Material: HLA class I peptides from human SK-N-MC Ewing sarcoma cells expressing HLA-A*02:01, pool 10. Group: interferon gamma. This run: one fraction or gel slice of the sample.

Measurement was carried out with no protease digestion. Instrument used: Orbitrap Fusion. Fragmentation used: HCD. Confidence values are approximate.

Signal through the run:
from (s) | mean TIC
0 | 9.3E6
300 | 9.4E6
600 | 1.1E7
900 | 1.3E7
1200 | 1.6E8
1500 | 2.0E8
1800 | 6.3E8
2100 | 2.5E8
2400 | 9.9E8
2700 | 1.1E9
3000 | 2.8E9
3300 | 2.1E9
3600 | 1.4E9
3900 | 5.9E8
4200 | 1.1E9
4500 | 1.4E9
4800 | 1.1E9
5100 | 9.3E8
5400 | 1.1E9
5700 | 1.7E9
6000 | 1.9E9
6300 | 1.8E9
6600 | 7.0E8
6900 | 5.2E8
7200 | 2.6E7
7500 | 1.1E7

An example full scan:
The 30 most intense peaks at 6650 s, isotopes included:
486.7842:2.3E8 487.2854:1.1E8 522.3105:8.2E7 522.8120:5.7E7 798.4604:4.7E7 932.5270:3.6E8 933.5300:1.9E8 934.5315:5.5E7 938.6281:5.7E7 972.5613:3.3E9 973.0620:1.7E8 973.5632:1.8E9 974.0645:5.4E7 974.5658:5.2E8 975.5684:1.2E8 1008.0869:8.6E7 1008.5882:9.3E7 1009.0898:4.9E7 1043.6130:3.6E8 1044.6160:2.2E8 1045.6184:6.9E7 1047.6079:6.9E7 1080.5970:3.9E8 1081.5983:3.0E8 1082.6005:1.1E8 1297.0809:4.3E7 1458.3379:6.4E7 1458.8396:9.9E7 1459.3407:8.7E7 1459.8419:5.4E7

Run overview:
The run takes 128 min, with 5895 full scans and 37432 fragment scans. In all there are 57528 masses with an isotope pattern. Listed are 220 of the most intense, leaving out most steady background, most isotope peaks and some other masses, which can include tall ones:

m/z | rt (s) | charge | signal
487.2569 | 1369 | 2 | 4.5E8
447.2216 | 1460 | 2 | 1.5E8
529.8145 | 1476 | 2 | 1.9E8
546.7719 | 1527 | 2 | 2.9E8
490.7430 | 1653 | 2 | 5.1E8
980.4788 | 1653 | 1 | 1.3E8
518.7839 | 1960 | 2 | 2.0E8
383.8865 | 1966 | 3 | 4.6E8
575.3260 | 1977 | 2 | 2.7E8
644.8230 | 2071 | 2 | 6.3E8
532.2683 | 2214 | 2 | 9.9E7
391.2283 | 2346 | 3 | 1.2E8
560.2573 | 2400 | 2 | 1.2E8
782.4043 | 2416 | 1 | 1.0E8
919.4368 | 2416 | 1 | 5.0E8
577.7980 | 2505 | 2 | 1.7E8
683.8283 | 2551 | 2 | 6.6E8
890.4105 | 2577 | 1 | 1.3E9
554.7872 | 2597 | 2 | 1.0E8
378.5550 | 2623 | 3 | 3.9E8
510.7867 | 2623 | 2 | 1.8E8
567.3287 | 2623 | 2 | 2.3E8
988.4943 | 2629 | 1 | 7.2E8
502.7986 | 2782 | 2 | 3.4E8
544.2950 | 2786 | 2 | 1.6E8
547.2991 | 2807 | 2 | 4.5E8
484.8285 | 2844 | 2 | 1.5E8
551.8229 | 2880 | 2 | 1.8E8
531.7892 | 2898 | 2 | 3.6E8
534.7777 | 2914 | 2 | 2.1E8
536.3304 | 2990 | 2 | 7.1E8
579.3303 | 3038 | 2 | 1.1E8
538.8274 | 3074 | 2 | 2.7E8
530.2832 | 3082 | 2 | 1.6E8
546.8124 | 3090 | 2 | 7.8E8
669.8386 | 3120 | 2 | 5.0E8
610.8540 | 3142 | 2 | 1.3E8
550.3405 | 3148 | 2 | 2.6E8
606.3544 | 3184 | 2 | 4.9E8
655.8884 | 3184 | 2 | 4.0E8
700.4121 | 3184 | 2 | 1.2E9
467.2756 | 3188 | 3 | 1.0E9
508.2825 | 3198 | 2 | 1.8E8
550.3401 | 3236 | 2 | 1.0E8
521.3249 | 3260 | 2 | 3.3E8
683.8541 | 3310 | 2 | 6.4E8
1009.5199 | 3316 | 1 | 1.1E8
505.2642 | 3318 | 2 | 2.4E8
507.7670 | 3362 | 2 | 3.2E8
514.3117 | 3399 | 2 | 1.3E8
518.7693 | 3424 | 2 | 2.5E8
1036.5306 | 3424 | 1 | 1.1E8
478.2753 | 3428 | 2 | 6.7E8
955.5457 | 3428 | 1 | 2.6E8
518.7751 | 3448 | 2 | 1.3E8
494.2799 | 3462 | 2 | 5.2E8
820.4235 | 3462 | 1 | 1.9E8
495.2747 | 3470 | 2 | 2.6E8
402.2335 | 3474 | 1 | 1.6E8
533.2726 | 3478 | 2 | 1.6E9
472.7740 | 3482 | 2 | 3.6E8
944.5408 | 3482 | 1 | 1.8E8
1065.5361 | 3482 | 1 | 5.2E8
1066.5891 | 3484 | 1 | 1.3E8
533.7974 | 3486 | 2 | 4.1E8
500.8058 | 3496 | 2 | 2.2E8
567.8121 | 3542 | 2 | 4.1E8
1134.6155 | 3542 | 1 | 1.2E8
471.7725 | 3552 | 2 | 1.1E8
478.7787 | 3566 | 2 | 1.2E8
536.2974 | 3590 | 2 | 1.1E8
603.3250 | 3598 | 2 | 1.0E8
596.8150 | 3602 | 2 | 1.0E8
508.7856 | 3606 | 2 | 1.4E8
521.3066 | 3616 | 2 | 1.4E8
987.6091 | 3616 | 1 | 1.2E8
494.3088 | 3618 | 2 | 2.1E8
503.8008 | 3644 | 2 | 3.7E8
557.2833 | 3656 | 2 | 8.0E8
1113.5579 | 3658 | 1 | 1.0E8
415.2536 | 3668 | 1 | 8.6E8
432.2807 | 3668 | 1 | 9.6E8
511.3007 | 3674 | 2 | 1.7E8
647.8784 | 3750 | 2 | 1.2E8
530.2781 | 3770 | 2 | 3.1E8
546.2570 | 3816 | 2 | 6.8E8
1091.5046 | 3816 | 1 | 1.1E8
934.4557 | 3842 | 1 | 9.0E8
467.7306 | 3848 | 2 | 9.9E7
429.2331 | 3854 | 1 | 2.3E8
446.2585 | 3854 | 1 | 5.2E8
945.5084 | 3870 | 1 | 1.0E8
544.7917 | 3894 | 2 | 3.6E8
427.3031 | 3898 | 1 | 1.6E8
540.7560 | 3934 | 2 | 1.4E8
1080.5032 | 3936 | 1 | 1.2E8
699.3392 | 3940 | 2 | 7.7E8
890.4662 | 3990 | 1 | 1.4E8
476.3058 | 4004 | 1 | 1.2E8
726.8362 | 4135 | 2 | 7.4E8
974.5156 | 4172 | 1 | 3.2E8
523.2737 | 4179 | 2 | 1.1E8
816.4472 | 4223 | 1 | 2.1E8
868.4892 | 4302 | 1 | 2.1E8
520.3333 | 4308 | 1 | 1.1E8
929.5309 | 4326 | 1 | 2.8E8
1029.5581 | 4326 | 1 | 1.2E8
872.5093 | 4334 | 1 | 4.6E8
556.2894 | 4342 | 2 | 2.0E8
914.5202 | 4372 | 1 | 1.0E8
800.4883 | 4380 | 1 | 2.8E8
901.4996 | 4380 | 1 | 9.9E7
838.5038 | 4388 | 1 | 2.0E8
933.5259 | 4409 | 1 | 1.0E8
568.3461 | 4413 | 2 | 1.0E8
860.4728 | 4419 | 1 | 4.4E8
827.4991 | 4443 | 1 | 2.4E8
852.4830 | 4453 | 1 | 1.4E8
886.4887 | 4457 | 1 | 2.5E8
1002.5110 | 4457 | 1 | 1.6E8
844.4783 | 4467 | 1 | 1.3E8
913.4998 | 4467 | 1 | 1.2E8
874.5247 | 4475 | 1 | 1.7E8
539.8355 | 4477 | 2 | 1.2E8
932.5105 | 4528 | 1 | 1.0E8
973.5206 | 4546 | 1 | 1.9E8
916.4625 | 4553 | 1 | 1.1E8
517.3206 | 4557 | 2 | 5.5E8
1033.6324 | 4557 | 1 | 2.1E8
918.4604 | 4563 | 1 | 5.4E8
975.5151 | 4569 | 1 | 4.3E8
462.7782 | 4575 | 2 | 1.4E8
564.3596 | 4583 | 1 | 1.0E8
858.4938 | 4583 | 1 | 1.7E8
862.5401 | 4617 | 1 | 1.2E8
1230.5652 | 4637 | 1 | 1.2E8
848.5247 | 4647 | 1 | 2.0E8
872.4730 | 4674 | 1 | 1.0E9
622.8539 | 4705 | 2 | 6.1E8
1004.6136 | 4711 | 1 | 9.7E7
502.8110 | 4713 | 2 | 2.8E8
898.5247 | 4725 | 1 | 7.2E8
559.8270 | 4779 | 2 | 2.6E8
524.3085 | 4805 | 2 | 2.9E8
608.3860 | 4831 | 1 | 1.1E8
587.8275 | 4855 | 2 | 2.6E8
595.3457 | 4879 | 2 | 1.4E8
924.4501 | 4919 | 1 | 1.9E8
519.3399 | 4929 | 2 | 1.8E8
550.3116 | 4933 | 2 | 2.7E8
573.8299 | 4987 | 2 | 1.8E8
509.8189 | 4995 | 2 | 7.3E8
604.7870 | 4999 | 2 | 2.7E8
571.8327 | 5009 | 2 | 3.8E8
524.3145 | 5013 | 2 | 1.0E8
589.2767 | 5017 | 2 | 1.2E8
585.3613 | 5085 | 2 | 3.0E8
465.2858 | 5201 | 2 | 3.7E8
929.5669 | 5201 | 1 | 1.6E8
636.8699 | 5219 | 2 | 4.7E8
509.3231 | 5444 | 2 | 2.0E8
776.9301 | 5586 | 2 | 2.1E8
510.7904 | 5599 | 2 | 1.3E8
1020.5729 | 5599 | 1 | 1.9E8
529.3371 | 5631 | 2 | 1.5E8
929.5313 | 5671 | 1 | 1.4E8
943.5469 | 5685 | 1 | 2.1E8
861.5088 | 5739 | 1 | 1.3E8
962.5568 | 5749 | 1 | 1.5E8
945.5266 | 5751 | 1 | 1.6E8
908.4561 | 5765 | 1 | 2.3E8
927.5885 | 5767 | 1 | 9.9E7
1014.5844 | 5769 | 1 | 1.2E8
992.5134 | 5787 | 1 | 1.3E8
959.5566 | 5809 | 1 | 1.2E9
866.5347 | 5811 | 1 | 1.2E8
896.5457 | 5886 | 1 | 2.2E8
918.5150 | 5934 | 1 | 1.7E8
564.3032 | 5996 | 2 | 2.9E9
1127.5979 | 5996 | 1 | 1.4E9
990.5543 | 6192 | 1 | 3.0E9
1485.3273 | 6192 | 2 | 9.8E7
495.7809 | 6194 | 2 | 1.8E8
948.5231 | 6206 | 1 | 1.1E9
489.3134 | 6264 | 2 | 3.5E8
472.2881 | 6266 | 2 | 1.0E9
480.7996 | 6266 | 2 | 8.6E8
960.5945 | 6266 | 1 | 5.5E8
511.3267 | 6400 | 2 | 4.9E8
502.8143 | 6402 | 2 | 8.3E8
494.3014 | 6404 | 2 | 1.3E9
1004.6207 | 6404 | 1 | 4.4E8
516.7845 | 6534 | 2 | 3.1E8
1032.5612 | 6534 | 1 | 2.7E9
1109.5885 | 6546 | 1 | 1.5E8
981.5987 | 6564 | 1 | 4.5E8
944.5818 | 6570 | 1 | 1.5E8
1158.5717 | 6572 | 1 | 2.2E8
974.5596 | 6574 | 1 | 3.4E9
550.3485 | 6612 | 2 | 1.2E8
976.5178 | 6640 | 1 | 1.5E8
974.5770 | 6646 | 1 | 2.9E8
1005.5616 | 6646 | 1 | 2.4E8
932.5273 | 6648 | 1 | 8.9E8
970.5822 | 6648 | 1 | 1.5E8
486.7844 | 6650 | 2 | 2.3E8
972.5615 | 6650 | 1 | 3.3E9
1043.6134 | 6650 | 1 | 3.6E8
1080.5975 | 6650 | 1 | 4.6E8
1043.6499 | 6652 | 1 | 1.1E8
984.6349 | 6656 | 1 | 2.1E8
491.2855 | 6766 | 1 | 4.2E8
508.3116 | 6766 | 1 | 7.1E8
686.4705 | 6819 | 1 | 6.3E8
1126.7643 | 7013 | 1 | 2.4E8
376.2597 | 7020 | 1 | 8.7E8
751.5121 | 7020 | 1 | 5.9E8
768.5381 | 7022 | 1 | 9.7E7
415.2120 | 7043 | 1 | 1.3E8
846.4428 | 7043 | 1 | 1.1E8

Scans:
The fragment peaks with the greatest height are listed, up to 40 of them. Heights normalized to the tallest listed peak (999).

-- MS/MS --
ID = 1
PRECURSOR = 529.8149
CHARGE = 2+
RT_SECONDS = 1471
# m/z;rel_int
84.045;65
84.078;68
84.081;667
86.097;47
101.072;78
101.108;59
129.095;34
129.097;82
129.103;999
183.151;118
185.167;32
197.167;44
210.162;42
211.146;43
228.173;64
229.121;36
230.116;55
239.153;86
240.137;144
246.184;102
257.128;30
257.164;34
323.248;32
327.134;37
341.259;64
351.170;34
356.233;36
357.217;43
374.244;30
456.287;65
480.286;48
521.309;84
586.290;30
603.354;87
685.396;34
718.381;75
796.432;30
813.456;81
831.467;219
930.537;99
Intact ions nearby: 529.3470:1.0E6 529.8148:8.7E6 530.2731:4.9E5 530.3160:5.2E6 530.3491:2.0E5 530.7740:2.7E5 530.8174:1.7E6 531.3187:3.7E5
Peak assignments:
246.184	y(2)
374.244	y(3)
603.354	y(5)
718.381	y(6)
831.467	y(7)
930.537	y(8)
228.173	b(2)
341.259	b(3)
456.287	b(4)
685.396	b(6)
813.456	b(7)
356.233	y(3)-18
357.217	y(3)-17
210.162	b(2)-18
211.146	b(2)-17
323.248	b(3)-18
796.432	b(7)-17
101.108	a(1)
521.309	prec-17(2+)
84.045	Q-17 immonium
84.081	K-17 immonium
86.097	L/I immonium
101.072	Q immonium
Top candidate: KVIDTQQKV (confidence 0.99)

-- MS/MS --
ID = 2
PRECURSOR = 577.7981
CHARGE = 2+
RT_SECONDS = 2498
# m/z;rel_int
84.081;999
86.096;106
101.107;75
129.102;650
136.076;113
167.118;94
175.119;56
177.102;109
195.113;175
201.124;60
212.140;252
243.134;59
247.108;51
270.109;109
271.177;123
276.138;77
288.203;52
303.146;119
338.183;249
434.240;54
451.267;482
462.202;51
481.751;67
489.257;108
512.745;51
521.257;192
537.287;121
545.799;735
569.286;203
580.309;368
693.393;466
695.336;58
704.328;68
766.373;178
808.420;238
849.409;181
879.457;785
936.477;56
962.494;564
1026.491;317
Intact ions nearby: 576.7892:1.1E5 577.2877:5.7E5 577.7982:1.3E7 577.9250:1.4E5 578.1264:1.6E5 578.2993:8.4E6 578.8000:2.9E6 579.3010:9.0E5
Peak assignments:
288.203	y(2)
451.267	y(3)
580.309	y(4)
693.393	y(5)
808.420	y(6)
879.457	y(7)
1026.491	y(8)
276.138	b(2)
462.202	b(4)
704.328	b(6)
271.177	y(2)-17
434.240	y(3)-17
962.494	y(8)-64
212.140	b(2)-64
101.107	a(1)
545.799	prec-64(2+)
569.286	prec-17(2+)
243.134	internal IE
84.081	K-17 immonium
86.096	L/I immonium
136.076	Y immonium
Top candidate: KM[Oxidation]ADIEYRL (confidence 0.99)

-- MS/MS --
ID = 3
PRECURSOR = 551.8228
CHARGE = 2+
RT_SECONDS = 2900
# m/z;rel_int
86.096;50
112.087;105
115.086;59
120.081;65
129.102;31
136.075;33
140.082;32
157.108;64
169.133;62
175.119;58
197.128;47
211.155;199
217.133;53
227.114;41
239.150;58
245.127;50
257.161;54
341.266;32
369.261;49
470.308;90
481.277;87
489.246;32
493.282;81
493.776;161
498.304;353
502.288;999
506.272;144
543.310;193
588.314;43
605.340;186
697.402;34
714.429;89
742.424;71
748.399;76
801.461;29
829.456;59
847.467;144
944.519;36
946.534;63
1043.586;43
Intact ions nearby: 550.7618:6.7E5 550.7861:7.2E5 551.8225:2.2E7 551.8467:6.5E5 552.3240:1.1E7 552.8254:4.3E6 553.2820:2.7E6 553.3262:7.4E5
Peak assignments:
605.340	y(5)
847.467	y(7)
946.534	y(8)
369.261	b(3)
498.304	b(4)
742.424	b(6)
829.456	b(7)
493.282	b(8)(2+)
257.161	y(2)-17
588.314	y(5)-17
239.150	b(2)-17
481.277	b(4)-17
341.266	a(3)
470.308	a(4)
714.429	a(6)
801.461	a(7)
543.310	prec-17(2+)
86.096	L/I immonium
112.087	R-17 immonium
120.081	F immonium
Top candidate: RVIEPFSRV (confidence 0.99)

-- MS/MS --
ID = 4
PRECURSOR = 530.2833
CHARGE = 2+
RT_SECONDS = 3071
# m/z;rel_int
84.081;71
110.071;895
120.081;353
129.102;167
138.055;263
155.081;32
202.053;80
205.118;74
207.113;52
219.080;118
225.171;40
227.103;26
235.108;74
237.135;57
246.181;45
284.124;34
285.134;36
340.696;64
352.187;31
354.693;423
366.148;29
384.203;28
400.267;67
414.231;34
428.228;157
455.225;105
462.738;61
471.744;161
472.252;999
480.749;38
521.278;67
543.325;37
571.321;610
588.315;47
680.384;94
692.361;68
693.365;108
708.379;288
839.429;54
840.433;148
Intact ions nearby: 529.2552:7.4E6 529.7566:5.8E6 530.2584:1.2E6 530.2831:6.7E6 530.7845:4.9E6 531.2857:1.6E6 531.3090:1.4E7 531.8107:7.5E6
Peak assignments:
205.118	y(2)
352.187	y(3)
588.315	y(5)
472.252	b(4)
571.321	b(5)
708.379	b(6)
354.693	b(6)(2+)
428.228	b(7)(2+)
471.744	b(8)(2+)
455.225	b(4)-17
462.738	b(8)-18(2+)
543.325	a(5)
680.384	a(6)
521.278	prec-18(2+)
207.113	internal FS-28
235.108	internal FS
237.135	internal VH
285.134	internal HF
384.203	internal VHF
110.071	H immonium
120.081	F immonium
Top candidate: RISDVHFSV (confidence 0.99)

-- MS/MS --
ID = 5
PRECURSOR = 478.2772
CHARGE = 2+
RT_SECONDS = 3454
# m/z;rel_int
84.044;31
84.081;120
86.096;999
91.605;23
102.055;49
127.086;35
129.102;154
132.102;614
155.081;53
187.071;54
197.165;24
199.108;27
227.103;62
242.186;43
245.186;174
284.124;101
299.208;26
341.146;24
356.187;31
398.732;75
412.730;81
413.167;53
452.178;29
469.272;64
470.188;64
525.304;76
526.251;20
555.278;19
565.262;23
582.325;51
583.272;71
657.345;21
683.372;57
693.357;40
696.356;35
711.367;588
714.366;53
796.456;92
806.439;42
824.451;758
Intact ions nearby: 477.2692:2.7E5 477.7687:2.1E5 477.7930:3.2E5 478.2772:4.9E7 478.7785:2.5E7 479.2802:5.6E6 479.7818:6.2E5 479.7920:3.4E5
Peak assignments:
132.102	y(1)
245.186	y(2)
657.345	y(6)
714.366	y(7)
242.186	b(2)
299.208	b(3)
525.304	b(5)
582.325	b(6)
711.367	b(7)
356.187	b(7)(2+)
824.451	b(8)
412.730	b(8)(2+)
696.356	y(7)-18
693.357	b(7)-18
806.439	b(8)-18
683.372	a(7)
796.456	a(8)
469.272	prec-18(2+)
127.086	internal GP-28
155.081	internal GP
187.071	internal EG
199.108	internal PE-28
227.103	internal PE
284.124	internal GPE
341.146	internal GPEG
413.167	internal PEGE
526.251	internal PEGEL
84.044	E-18 immonium
84.081	K-17 immonium
86.096	L/I immonium
102.055	E immonium
Top candidate: KLGPEGELL (confidence 0.99)

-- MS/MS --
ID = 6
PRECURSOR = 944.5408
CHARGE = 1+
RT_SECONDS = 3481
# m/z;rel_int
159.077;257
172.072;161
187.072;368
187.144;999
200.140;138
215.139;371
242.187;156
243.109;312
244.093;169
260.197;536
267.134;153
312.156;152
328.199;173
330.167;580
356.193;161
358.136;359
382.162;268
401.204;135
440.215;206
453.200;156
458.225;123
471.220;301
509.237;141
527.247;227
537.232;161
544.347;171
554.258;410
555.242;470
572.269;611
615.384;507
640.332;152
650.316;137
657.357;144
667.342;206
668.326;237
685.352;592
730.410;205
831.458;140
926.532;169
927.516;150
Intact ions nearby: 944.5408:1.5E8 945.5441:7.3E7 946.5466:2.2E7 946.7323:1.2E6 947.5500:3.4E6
Peak assignments:
260.197	y(2)
544.347	y(5)
615.384	y(6)
730.410	y(7)
215.139	b(2)
330.167	b(3)
401.204	b(4)
458.225	b(5)
572.269	b(6)
685.352	b(7)
242.187	y(2)-18
440.215	b(5)-18
554.258	b(6)-18
555.242	b(6)-17
667.342	b(7)-18
668.326	b(7)-17
187.144	a(2)
657.357	a(7)
926.532	prec-18
927.516	prec-17
159.077	internal DA-28
172.072	internal GN
187.072	internal DA
243.109	internal AGN
244.093	internal DAG
356.193	internal AGNI
358.136	internal DAGN
Top candidate: TLDAGNIKL (confidence 0.99)

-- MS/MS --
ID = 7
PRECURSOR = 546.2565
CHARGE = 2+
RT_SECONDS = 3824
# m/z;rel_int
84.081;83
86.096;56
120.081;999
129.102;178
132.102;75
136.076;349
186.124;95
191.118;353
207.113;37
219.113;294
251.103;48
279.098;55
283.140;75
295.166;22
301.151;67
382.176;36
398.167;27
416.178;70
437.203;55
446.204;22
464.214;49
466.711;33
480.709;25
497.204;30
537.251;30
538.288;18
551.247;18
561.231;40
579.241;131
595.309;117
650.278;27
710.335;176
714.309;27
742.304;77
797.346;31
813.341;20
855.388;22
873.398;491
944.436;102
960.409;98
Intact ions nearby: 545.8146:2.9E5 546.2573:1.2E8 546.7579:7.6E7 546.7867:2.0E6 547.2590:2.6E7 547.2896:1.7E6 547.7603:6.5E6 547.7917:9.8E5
Peak assignments:
132.102	y(1)
295.166	y(2)
538.288	y(4)
595.309	y(5)
710.335	y(6)
873.398	y(7)
437.203	y(7)(2+)
944.436	y(8)
219.113	b(2)
382.176	b(3)
497.204	b(4)
797.346	b(7)
960.409	b(8)
480.709	b(8)(2+)
855.388	y(7)-18
191.118	a(2)
537.251	prec-18(2+)
186.124	internal GK
251.103	internal YD-28
279.098	internal YD
301.151	internal DGK
416.178	internal DGKD
464.214	internal YDGK
84.081	K-17 immonium
86.096	L/I immonium
120.081	F immonium
136.076	Y immonium
Top candidate: FAYDGKDYL (confidence 0.99)

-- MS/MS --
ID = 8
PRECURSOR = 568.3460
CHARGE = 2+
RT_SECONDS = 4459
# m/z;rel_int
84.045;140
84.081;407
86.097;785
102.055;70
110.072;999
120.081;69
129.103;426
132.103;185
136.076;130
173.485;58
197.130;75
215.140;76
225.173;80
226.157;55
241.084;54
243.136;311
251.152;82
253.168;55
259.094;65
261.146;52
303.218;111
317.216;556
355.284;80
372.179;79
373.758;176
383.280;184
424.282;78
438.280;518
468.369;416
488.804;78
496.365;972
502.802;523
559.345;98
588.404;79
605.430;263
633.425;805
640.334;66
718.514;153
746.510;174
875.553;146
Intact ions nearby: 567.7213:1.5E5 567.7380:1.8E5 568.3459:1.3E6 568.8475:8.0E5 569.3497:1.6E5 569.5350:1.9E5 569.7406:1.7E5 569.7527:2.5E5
Peak assignments:
132.103	y(1)
261.146	y(2)
640.334	y(5)
383.280	b(3)
496.365	b(4)
633.425	b(5)
317.216	b(5)(2+)
746.510	b(6)
373.758	b(6)(2+)
875.553	b(7)
438.280	b(7)(2+)
502.802	b(8)(2+)
243.136	y(2)-18
372.179	y(3)-18
253.168	b(2)-17
355.284	a(3)
468.369	a(4)
605.430	a(5)
718.514	a(6)
559.345	prec-18(2+)
241.084	internal EE-18
251.152	internal LH
259.094	internal EE
84.045	E-18 immonium
86.097	L/I immonium
102.055	E immonium
110.072	H immonium
Top candidate: RLLLHLEEL (confidence 0.55); alternatively LRLLHIEEL (confidence 0.40)
More than one sequence is compatible with the scan.

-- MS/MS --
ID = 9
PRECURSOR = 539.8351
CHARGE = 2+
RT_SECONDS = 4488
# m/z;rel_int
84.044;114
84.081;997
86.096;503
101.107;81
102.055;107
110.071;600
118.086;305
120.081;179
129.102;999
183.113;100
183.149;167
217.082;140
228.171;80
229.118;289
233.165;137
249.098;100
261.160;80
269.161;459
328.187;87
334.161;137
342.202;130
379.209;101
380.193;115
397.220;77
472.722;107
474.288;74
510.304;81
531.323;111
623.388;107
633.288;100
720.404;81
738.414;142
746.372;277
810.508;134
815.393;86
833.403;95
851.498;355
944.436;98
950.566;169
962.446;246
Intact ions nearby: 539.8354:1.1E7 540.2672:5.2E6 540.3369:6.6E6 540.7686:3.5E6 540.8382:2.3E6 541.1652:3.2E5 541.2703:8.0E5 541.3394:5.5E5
Peak assignments:
269.161	y(2)
397.220	y(3)
510.304	y(4)
623.388	y(5)
738.414	y(6)
851.498	y(7)
950.566	y(8)
228.171	b(2)
810.508	b(7)
474.288	b(8)(2+)
379.209	y(3)-18
380.193	y(3)-17
720.404	y(6)-18
101.107	a(1)
531.323	prec-17(2+)
328.187	internal VLD
342.202	internal LDI
84.044	Q-17 immonium
84.081	K-17 immonium
86.096	L/I immonium
110.071	H immonium
Top candidate: KVLDILQHI (confidence 0.99)
Looks chimeric with: FLEENISEV (2+), giving y(1) 118.086, b(2) 261.160, y(3) 334.161, b(5) 633.288, b(6) 746.372, b(7) 833.403, b(8) 962.446

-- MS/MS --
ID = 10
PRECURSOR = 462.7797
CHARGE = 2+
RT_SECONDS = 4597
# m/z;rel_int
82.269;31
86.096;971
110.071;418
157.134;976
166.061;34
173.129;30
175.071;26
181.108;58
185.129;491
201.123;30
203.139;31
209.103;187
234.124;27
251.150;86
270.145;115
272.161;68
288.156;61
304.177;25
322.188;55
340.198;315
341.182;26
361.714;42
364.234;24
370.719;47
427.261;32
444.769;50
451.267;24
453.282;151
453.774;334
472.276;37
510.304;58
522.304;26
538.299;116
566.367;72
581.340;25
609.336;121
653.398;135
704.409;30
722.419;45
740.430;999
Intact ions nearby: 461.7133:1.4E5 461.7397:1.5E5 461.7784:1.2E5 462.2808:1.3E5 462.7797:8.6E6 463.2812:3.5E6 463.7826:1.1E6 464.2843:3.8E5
Peak assignments:
203.139	y(2)
340.198	y(3)
453.282	y(4)
566.367	y(5)
653.398	y(6)
740.430	y(7)
370.719	y(7)(2+)
427.261	y(8)(2+)
185.129	b(2)
272.161	b(3)
472.276	b(5)
722.419	b(7)
361.714	b(7)(2+)
322.188	y(3)-18
341.182	b(4)-18
704.409	b(7)-18
157.134	a(2)
453.774	prec-18(2+)
173.129	internal LS-28
175.071	internal SS
181.108	internal HA-28
201.123	internal LS
209.103	internal HA
251.150	internal IH
270.145	internal LSS-18
288.156	internal LSS
364.234	internal LIH
451.267	internal SLIH
86.096	L/I immonium
110.071	H immonium
Top candidate: ALSSLIHAL (confidence 0.99)

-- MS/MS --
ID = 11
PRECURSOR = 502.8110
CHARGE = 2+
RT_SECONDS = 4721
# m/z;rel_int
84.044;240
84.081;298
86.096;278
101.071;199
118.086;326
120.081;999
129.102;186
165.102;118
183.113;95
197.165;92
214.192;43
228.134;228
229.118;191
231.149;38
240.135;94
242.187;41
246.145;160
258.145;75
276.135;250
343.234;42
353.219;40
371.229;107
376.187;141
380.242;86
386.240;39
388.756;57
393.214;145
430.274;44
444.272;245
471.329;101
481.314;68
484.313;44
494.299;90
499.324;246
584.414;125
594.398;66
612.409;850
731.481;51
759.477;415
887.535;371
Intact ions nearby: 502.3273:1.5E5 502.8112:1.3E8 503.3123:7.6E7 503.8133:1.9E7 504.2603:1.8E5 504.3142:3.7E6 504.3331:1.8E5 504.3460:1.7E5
Peak assignments:
118.086	y(1)
246.145	y(2)
393.214	y(3)
242.187	b(2)
386.240	b(4)
499.324	b(5)
612.409	b(6)
759.477	b(7)
380.242	b(7)(2+)
887.535	b(8)
444.272	b(8)(2+)
228.134	y(2)-18
229.118	y(2)-17
376.187	y(3)-17
481.314	b(5)-18
594.398	b(6)-18
214.192	a(2)
471.329	a(5)
584.414	a(6)
731.481	a(7)
494.299	prec-17(2+)
240.135	internal IGS-18
258.145	internal IGS
276.135	internal FQ
371.229	internal IGSI
84.044	Q-17 immonium
84.081	K-17 immonium
86.096	L/I immonium
101.071	Q immonium
120.081	F immonium
Top candidate: KIGSIIFQV (confidence 0.99)

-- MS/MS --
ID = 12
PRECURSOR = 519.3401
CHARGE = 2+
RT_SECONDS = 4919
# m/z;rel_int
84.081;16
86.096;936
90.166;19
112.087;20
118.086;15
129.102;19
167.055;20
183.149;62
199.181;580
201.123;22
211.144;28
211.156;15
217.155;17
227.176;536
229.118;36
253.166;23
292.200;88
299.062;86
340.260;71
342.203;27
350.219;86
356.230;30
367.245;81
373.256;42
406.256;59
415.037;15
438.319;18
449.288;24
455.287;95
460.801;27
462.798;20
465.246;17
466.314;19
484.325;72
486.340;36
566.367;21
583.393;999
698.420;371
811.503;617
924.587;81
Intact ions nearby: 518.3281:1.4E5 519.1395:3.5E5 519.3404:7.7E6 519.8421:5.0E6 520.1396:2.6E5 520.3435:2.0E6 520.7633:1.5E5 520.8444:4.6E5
Peak assignments:
118.086	y(1)
217.155	y(2)
373.256	y(3)
486.340	y(4)
583.393	y(5)
292.200	y(5)(2+)
698.420	y(6)
811.503	y(7)
406.256	y(7)(2+)
924.587	y(8)
462.798	y(8)(2+)
227.176	b(2)
340.260	b(3)
455.287	b(4)
460.801	b(8)(2+)
356.230	y(3)-17
566.367	y(5)-17
199.181	a(2)
183.149	internal PI-28
201.123	internal ID-28
211.144	internal PI
229.118	internal ID
342.203	internal LID
367.245	internal PIR
466.314	internal PIRV
86.096	L/I immonium
112.087	R-17 immonium
Top candidate: ILIDPIRVV (confidence 0.99)

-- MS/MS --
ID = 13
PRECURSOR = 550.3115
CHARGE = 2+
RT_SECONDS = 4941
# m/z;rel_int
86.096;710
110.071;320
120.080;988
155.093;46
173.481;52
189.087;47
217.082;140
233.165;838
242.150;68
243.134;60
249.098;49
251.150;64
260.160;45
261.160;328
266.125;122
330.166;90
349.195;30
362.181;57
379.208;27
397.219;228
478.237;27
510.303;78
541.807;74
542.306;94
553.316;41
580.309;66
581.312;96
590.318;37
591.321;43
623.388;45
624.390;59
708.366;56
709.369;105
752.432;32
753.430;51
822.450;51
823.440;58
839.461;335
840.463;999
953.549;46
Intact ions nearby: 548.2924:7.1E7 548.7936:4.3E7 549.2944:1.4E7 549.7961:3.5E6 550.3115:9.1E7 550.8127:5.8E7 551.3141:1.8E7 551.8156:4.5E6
Peak assignments:
260.160	y(2)
397.219	y(3)
510.303	y(4)
623.388	y(5)
752.432	y(6)
839.461	y(7)
261.160	b(2)
590.318	b(5)
840.463	b(7)
242.150	y(2)-18
243.134	y(2)-17
379.208	y(3)-18
822.450	b(7)-18
233.165	a(2)
189.087	internal SE-28
217.082	internal SE
251.150	internal IH
266.125	internal HQ
330.166	internal ISE
86.096	L/I immonium
110.071	H immonium
120.080	F immonium
Top candidate: FISEIIHQL (confidence 0.99)

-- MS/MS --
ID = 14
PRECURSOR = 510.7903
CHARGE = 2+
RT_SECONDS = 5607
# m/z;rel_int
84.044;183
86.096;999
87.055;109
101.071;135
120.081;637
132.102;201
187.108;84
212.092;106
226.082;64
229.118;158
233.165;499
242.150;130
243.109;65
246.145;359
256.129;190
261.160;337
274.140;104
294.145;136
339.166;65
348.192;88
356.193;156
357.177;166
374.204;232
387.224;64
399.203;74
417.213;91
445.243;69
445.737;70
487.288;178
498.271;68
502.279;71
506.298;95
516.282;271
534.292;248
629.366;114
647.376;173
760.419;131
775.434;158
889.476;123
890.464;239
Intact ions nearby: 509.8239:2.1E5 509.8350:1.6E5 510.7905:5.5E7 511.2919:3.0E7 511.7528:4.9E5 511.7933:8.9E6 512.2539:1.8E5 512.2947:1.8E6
Peak assignments:
132.102	y(1)
246.145	y(2)
374.204	y(3)
487.288	y(4)
760.419	y(7)
261.160	b(2)
348.192	b(3)
534.292	b(5)
647.376	b(6)
775.434	b(7)
889.476	b(8)
229.118	y(2)-17
356.193	y(3)-18
357.177	y(3)-17
417.213	b(4)-18
516.282	b(5)-18
629.366	b(6)-18
233.165	a(2)
506.298	a(5)
502.279	prec-17(2+)
187.108	internal SV
242.150	internal IQ
243.109	internal QN
256.129	internal SSV-18
274.140	internal SSV
387.224	internal LSSV
84.044	Q-17 immonium
86.096	L/I immonium
87.055	N immonium
101.071	Q immonium
120.081	F immonium
Top candidate: FLSSVIQNL (confidence 0.99)

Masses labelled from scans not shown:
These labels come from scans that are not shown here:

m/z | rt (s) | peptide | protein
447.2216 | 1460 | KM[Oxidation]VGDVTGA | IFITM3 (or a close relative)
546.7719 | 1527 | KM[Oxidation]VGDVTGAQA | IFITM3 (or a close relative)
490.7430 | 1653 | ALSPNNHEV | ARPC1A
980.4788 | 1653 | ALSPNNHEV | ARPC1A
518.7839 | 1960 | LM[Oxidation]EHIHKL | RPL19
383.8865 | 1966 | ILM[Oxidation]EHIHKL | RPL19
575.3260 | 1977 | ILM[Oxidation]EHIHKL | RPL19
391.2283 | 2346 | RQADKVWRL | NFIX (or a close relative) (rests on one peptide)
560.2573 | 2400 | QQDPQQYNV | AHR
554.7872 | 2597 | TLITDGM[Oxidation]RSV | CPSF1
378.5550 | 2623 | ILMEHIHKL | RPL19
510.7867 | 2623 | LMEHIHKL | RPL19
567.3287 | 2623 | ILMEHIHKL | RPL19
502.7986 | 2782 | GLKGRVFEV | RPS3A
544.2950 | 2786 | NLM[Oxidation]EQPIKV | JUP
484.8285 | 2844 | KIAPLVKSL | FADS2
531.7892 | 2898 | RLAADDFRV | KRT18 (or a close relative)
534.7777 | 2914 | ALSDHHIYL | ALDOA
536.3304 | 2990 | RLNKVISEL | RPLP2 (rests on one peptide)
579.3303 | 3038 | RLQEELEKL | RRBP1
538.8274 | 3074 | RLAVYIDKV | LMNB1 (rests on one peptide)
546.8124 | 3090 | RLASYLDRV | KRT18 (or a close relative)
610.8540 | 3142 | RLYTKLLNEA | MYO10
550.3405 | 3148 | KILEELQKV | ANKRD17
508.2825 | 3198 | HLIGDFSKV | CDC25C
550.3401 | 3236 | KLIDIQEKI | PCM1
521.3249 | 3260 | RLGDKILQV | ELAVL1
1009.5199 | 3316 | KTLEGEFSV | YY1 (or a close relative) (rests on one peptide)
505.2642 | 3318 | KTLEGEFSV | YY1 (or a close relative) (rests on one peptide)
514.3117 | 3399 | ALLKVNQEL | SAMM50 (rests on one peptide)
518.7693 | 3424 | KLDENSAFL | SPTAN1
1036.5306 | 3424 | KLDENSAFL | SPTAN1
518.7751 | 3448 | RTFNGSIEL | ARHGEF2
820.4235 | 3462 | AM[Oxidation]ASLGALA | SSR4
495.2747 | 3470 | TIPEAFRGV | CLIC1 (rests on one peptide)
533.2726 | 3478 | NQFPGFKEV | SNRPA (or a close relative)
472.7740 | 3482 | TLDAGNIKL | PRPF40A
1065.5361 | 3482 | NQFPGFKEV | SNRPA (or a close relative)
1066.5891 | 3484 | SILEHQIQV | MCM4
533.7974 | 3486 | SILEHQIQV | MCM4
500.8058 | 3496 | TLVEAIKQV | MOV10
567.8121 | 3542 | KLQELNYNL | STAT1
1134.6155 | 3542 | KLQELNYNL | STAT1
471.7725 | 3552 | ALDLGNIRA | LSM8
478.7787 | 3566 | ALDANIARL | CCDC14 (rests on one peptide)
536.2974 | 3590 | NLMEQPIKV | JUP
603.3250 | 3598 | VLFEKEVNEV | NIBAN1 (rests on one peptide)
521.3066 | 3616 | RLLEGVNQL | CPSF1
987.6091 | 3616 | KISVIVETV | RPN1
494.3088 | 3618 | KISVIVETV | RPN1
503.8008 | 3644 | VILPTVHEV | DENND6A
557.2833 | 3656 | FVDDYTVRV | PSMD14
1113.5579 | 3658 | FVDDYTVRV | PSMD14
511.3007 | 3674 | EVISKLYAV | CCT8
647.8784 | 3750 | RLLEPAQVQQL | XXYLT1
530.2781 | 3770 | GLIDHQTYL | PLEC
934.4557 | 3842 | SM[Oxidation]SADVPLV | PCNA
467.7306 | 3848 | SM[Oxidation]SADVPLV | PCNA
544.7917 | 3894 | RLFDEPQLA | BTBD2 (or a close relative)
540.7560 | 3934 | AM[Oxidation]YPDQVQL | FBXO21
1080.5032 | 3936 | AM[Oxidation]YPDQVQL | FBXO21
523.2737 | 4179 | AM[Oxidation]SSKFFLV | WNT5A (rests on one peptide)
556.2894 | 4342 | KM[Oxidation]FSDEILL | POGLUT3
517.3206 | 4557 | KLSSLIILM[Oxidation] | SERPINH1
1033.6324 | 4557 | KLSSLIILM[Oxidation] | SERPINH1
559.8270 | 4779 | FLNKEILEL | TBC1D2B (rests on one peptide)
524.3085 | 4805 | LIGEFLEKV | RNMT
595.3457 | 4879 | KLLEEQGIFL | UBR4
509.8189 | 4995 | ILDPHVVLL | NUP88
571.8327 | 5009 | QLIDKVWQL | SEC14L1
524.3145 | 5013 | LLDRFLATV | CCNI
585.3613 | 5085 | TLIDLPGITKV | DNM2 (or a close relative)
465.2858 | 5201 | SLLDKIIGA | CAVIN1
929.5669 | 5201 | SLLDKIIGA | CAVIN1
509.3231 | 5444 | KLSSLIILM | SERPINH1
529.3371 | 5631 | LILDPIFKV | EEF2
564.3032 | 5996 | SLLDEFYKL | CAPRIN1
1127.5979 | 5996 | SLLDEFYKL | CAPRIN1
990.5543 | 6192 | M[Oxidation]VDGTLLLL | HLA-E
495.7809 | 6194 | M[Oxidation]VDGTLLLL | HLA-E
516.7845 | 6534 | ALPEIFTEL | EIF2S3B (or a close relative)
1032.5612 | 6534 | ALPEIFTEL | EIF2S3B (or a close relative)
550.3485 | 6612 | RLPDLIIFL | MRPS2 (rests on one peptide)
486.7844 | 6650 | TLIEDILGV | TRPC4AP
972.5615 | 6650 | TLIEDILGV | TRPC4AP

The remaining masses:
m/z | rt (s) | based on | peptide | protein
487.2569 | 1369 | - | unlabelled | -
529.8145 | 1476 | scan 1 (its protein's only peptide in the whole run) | KVIDTQQKV | PFDN1 (rests on one peptide)
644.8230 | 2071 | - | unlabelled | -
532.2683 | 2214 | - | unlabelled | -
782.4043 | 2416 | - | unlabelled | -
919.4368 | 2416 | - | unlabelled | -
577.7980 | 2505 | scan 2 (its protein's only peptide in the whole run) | KM[Oxidation]ADIEYRL | RFC5 (rests on one peptide)
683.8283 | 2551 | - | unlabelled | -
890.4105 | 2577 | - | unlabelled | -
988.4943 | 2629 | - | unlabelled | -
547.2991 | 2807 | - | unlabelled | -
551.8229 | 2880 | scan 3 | RVIEPFSRV | PSMD11
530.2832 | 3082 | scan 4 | RISDVHFSV | CBX6
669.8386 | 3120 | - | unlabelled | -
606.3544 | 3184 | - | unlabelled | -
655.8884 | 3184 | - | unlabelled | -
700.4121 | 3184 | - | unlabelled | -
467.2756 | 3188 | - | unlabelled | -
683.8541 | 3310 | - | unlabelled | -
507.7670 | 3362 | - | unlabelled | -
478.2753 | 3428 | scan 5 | KLGPEGELL | SLC1A5
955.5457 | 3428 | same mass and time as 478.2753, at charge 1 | KLGPEGELL | SLC1A5
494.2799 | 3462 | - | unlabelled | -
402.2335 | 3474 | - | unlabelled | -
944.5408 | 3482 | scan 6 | TLDAGNIKL | PRPF40A
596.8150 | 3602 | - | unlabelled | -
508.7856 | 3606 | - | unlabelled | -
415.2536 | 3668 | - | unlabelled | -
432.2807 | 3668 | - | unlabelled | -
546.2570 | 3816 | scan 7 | FAYDGKDYL | HLA-E
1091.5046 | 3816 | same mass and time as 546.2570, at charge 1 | FAYDGKDYL | HLA-E
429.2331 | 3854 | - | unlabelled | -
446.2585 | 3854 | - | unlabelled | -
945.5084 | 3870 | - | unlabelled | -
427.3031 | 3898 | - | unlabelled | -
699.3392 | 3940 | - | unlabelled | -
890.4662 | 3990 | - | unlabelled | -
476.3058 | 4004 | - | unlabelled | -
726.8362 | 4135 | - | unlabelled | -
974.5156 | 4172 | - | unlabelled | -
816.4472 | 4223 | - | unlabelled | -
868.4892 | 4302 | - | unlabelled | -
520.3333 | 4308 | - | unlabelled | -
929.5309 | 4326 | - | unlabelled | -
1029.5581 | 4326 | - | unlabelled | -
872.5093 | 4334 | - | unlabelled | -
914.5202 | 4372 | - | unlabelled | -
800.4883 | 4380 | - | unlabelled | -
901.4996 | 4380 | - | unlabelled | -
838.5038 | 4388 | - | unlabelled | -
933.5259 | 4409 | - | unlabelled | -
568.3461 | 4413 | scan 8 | RLLLHLEEL (uncertain) | MOV10, if the peptide is right
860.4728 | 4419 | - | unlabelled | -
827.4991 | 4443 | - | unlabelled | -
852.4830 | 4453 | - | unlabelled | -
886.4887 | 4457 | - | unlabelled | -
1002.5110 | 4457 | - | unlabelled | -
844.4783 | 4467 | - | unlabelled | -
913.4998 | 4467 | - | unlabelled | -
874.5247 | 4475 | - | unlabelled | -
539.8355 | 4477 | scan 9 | KVLDILQHI | FBXO21
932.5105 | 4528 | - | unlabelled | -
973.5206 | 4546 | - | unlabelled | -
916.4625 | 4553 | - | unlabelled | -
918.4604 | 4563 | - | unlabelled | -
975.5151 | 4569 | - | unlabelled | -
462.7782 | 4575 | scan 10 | ALSSLIHAL | XRCC5
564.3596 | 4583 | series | probably a PEG-type polymer or detergent, one of a series 44.026 Da apart in neutral mass | -
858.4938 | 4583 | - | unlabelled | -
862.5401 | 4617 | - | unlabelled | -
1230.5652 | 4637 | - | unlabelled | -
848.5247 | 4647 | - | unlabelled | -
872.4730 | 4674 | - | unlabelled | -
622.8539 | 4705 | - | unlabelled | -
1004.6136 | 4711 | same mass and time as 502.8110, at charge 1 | KIGSIIFQV | PARP14
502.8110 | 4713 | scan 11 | KIGSIIFQV | PARP14
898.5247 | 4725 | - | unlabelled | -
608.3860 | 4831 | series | probably a PEG-type polymer or detergent, one of a series 44.026 Da apart in neutral mass | -
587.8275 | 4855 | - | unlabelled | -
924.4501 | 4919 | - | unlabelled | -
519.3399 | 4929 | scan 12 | ILIDPIRVV | DDX42
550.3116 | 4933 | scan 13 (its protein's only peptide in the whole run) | FISEIIHQL | TRIM2 (rests on one peptide)
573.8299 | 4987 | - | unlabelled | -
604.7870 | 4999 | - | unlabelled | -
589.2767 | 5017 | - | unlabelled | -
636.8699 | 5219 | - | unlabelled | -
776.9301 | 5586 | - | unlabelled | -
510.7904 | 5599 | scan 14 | FLSSVIQNL | PSMD1
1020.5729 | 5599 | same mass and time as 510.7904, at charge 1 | FLSSVIQNL | PSMD1
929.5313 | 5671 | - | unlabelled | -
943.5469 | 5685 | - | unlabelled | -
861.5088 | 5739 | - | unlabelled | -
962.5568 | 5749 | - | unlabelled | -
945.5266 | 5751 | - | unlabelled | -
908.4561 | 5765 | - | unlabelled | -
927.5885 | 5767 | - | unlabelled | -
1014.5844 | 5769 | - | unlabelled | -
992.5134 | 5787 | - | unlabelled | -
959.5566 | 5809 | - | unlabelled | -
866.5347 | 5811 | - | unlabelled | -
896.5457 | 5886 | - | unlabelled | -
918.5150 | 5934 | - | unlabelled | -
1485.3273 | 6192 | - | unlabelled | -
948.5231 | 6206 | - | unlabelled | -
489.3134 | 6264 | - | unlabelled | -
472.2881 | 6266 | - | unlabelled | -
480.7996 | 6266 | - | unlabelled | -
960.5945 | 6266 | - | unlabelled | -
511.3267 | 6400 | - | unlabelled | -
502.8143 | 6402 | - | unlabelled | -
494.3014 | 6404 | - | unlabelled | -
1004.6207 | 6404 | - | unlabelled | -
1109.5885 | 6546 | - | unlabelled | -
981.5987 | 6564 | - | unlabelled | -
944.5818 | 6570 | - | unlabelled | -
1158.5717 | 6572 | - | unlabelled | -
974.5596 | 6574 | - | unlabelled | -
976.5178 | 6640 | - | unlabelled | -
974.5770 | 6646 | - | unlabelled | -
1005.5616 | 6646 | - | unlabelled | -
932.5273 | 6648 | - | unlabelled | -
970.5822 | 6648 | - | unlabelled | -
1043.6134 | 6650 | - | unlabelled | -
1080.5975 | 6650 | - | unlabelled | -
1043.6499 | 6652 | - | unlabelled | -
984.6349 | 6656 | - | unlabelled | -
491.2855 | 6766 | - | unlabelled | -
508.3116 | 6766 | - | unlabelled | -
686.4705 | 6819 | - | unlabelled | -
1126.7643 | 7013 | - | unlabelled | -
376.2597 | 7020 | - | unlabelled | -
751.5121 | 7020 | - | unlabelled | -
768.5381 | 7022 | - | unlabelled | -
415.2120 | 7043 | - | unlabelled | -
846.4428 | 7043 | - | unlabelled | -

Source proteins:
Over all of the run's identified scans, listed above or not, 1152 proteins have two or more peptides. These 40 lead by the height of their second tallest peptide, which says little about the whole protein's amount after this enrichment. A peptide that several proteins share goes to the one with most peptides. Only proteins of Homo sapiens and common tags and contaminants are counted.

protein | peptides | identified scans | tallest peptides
Keratin, type I cytoskeletal 18 (KRT18, P05783) | 4 | 34 | 7.8E8 3.6E8 2.7E6
Large ribosomal subunit protein eL19 (RPL19, P84098) | 3 | 181 | 4.6E8 2.0E8 8.5E7
HLA class I histocompatibility antigen, alpha chain E (HLA-E, P13747) | 2 | 44 | 6.8E8 1.8E8
Interferon-induced transmembrane protein 3 (IFITM3, Q01628) | 3 | 54 | 2.9E8 1.5E8 2.7E6
F-box only protein 21 (FBXO21, O94952) | 3 | 20 | 1.4E8 1.2E8 4.9E5
Helicase MOV-10 (MOV10, Q9HCE1) | 4 | 24 | 2.2E8 1.0E8 2.2E7
Cleavage and polyadenylation specificity factor subunit 1 (CPSF1, Q10570) | 3 | 19 | 1.4E8 1.0E8 9.8E5
Rho guanine nucleotide exchange factor 2 (ARHGEF2, Q92974) | 6 | 18 | 1.3E8 7.4E7 2.7E7
mRNA cap guanine-N(7) methyltransferase (RNMT, O43148) | 2 | 12 | 2.9E8 4.2E7
Caveolin-1 (CAV1, Q03135) | 2 | 9 | 5.8E7 4.2E7
DNA-dependent protein kinase catalytic subunit (PRKDC, P78527) | 23 | 54 | 4.4E7 3.9E7 3.5E7
Elongation factor 2 (EEF2, P13639) | 8 | 18 | 1.5E8 3.9E7 1.7E7
Structural maintenance of chromosomes protein 4 (SMC4, Q9NTJ3) | 7 | 9 | 4.9E7 3.9E7 2.2E6
Signal transducer and activator of transcription 1-alpha/beta (STAT1, P42224) | 10 | 23 | 4.1E8 3.8E7 2.4E6
Putative lipid scramblase CLPTM1 (CLPTM1, O96005) | 2 | 8 | 4.2E7 3.8E7
DNA replication licensing factor MCM4 (MCM4, P33991) | 8 | 19 | 4.1E8 3.7E7 3.4E7
Unconventional myosin-X (MYO10, Q9HD67) | 7 | 19 | 1.3E8 3.5E7 3.4E6
Nuclear autoantigenic sperm protein (NASP, P49321) | 4 | 10 | 6.5E7 2.8E7 1.8E7
Heat shock cognate 71 kDa protein (HSPA8, P11142) | 9 | 17 | 3.5E7 2.7E7 4.2E6
KH domain-containing RNA-binding protein QKI (QKI, Q96PU8) | 3 | 13 | 4.0E7 2.7E7 1.5E6
E3 ubiquitin-protein ligase HUWE1 (HUWE1, Q7Z6Z7) | 8 | 19 | 3.9E7 2.6E7 6.3E6
Eukaryotic translation initiation factor 4 gamma 1 (EIF4G1, Q04637) | 8 | 16 | 2.8E7 2.6E7 1.4E7
Unconventional myosin-Ic (MYO1C, O00159) | 4 | 11 | 7.2E7 2.6E7 1.1E7
Plectin (PLEC, Q15149) | 8 | 17 | 3.1E8 2.5E7 2.5E7
Probable ATP-dependent RNA helicase DDX56 (DDX56, Q9NY93) | 5 | 13 | 3.8E7 2.4E7 2.5E6
U5 small nuclear ribonucleoprotein 200 kDa helicase (SNRNP200, O75643) | 6 | 14 | 5.3E7 2.3E7 2.1E7
Multifunctional protein CAD (CAD, P27708) | 5 | 9 | 2.8E7 2.3E7 9.0E6
CAP-Gly domain-containing linker protein 1 (CLIP1, P30622) | 5 | 11 | 3.1E7 2.2E7 1.1E7
Ubiquitin carboxyl-terminal hydrolase 10 (USP10, Q14694) | 3 | 5 | 2.6E7 2.2E7 5.0E5
HEAT repeat-containing protein 1 (HEATR1, Q9H583) | 6 | 13 | 3.0E7 1.9E7 4.1E6
Caprin-1 (CAPRIN1, Q14444) | 11 | 104 | 2.9E9 1.8E7 7.9E6
Cytoplasmic dynein 1 heavy chain 1 (DYNC1H1, Q14204) | 19 | 30 | 5.4E7 1.8E7 8.2E6
Inositol 1,4,5-trisphosphate-gated calcium channel ITPR1 (ITPR1, Q14643) | 3 | 13 | 2.2E7 1.8E7 1.2E6
Eukaryotic translation initiation factor 4 gamma 2 (EIF4G2, P78344) | 4 | 11 | 2.4E7 1.7E7 1.9E6
Lysine-specific histone demethylase 1A (KDM1A, O60341) | 3 | 29 | 7.9E7 1.6E7 2.7E6
Interferon-induced protein with tetratricopeptide repeats 2 (IFIT2, P09913) | 3 | 11 | 4.5E7 1.6E7 0
Zinc finger protein 292 (ZNF292, O60281) | 3 | 11 | 5.0E7 1.6E7 1.9E6
Clathrin heavy chain 1 (CLTC, Q00610) | 5 | 22 | 5.3E7 1.5E7 1.3E7
BTB/POZ domain-containing protein 2 (BTBD2, Q9BX70) | 3 | 17 | 3.6E8 1.5E7 1.5E6
Sister chromatid cohesion protein PDS5 homolog B (PDS5B, Q9NTI5) | 7 | 12 | 1.8E7 1.5E7 1.2E7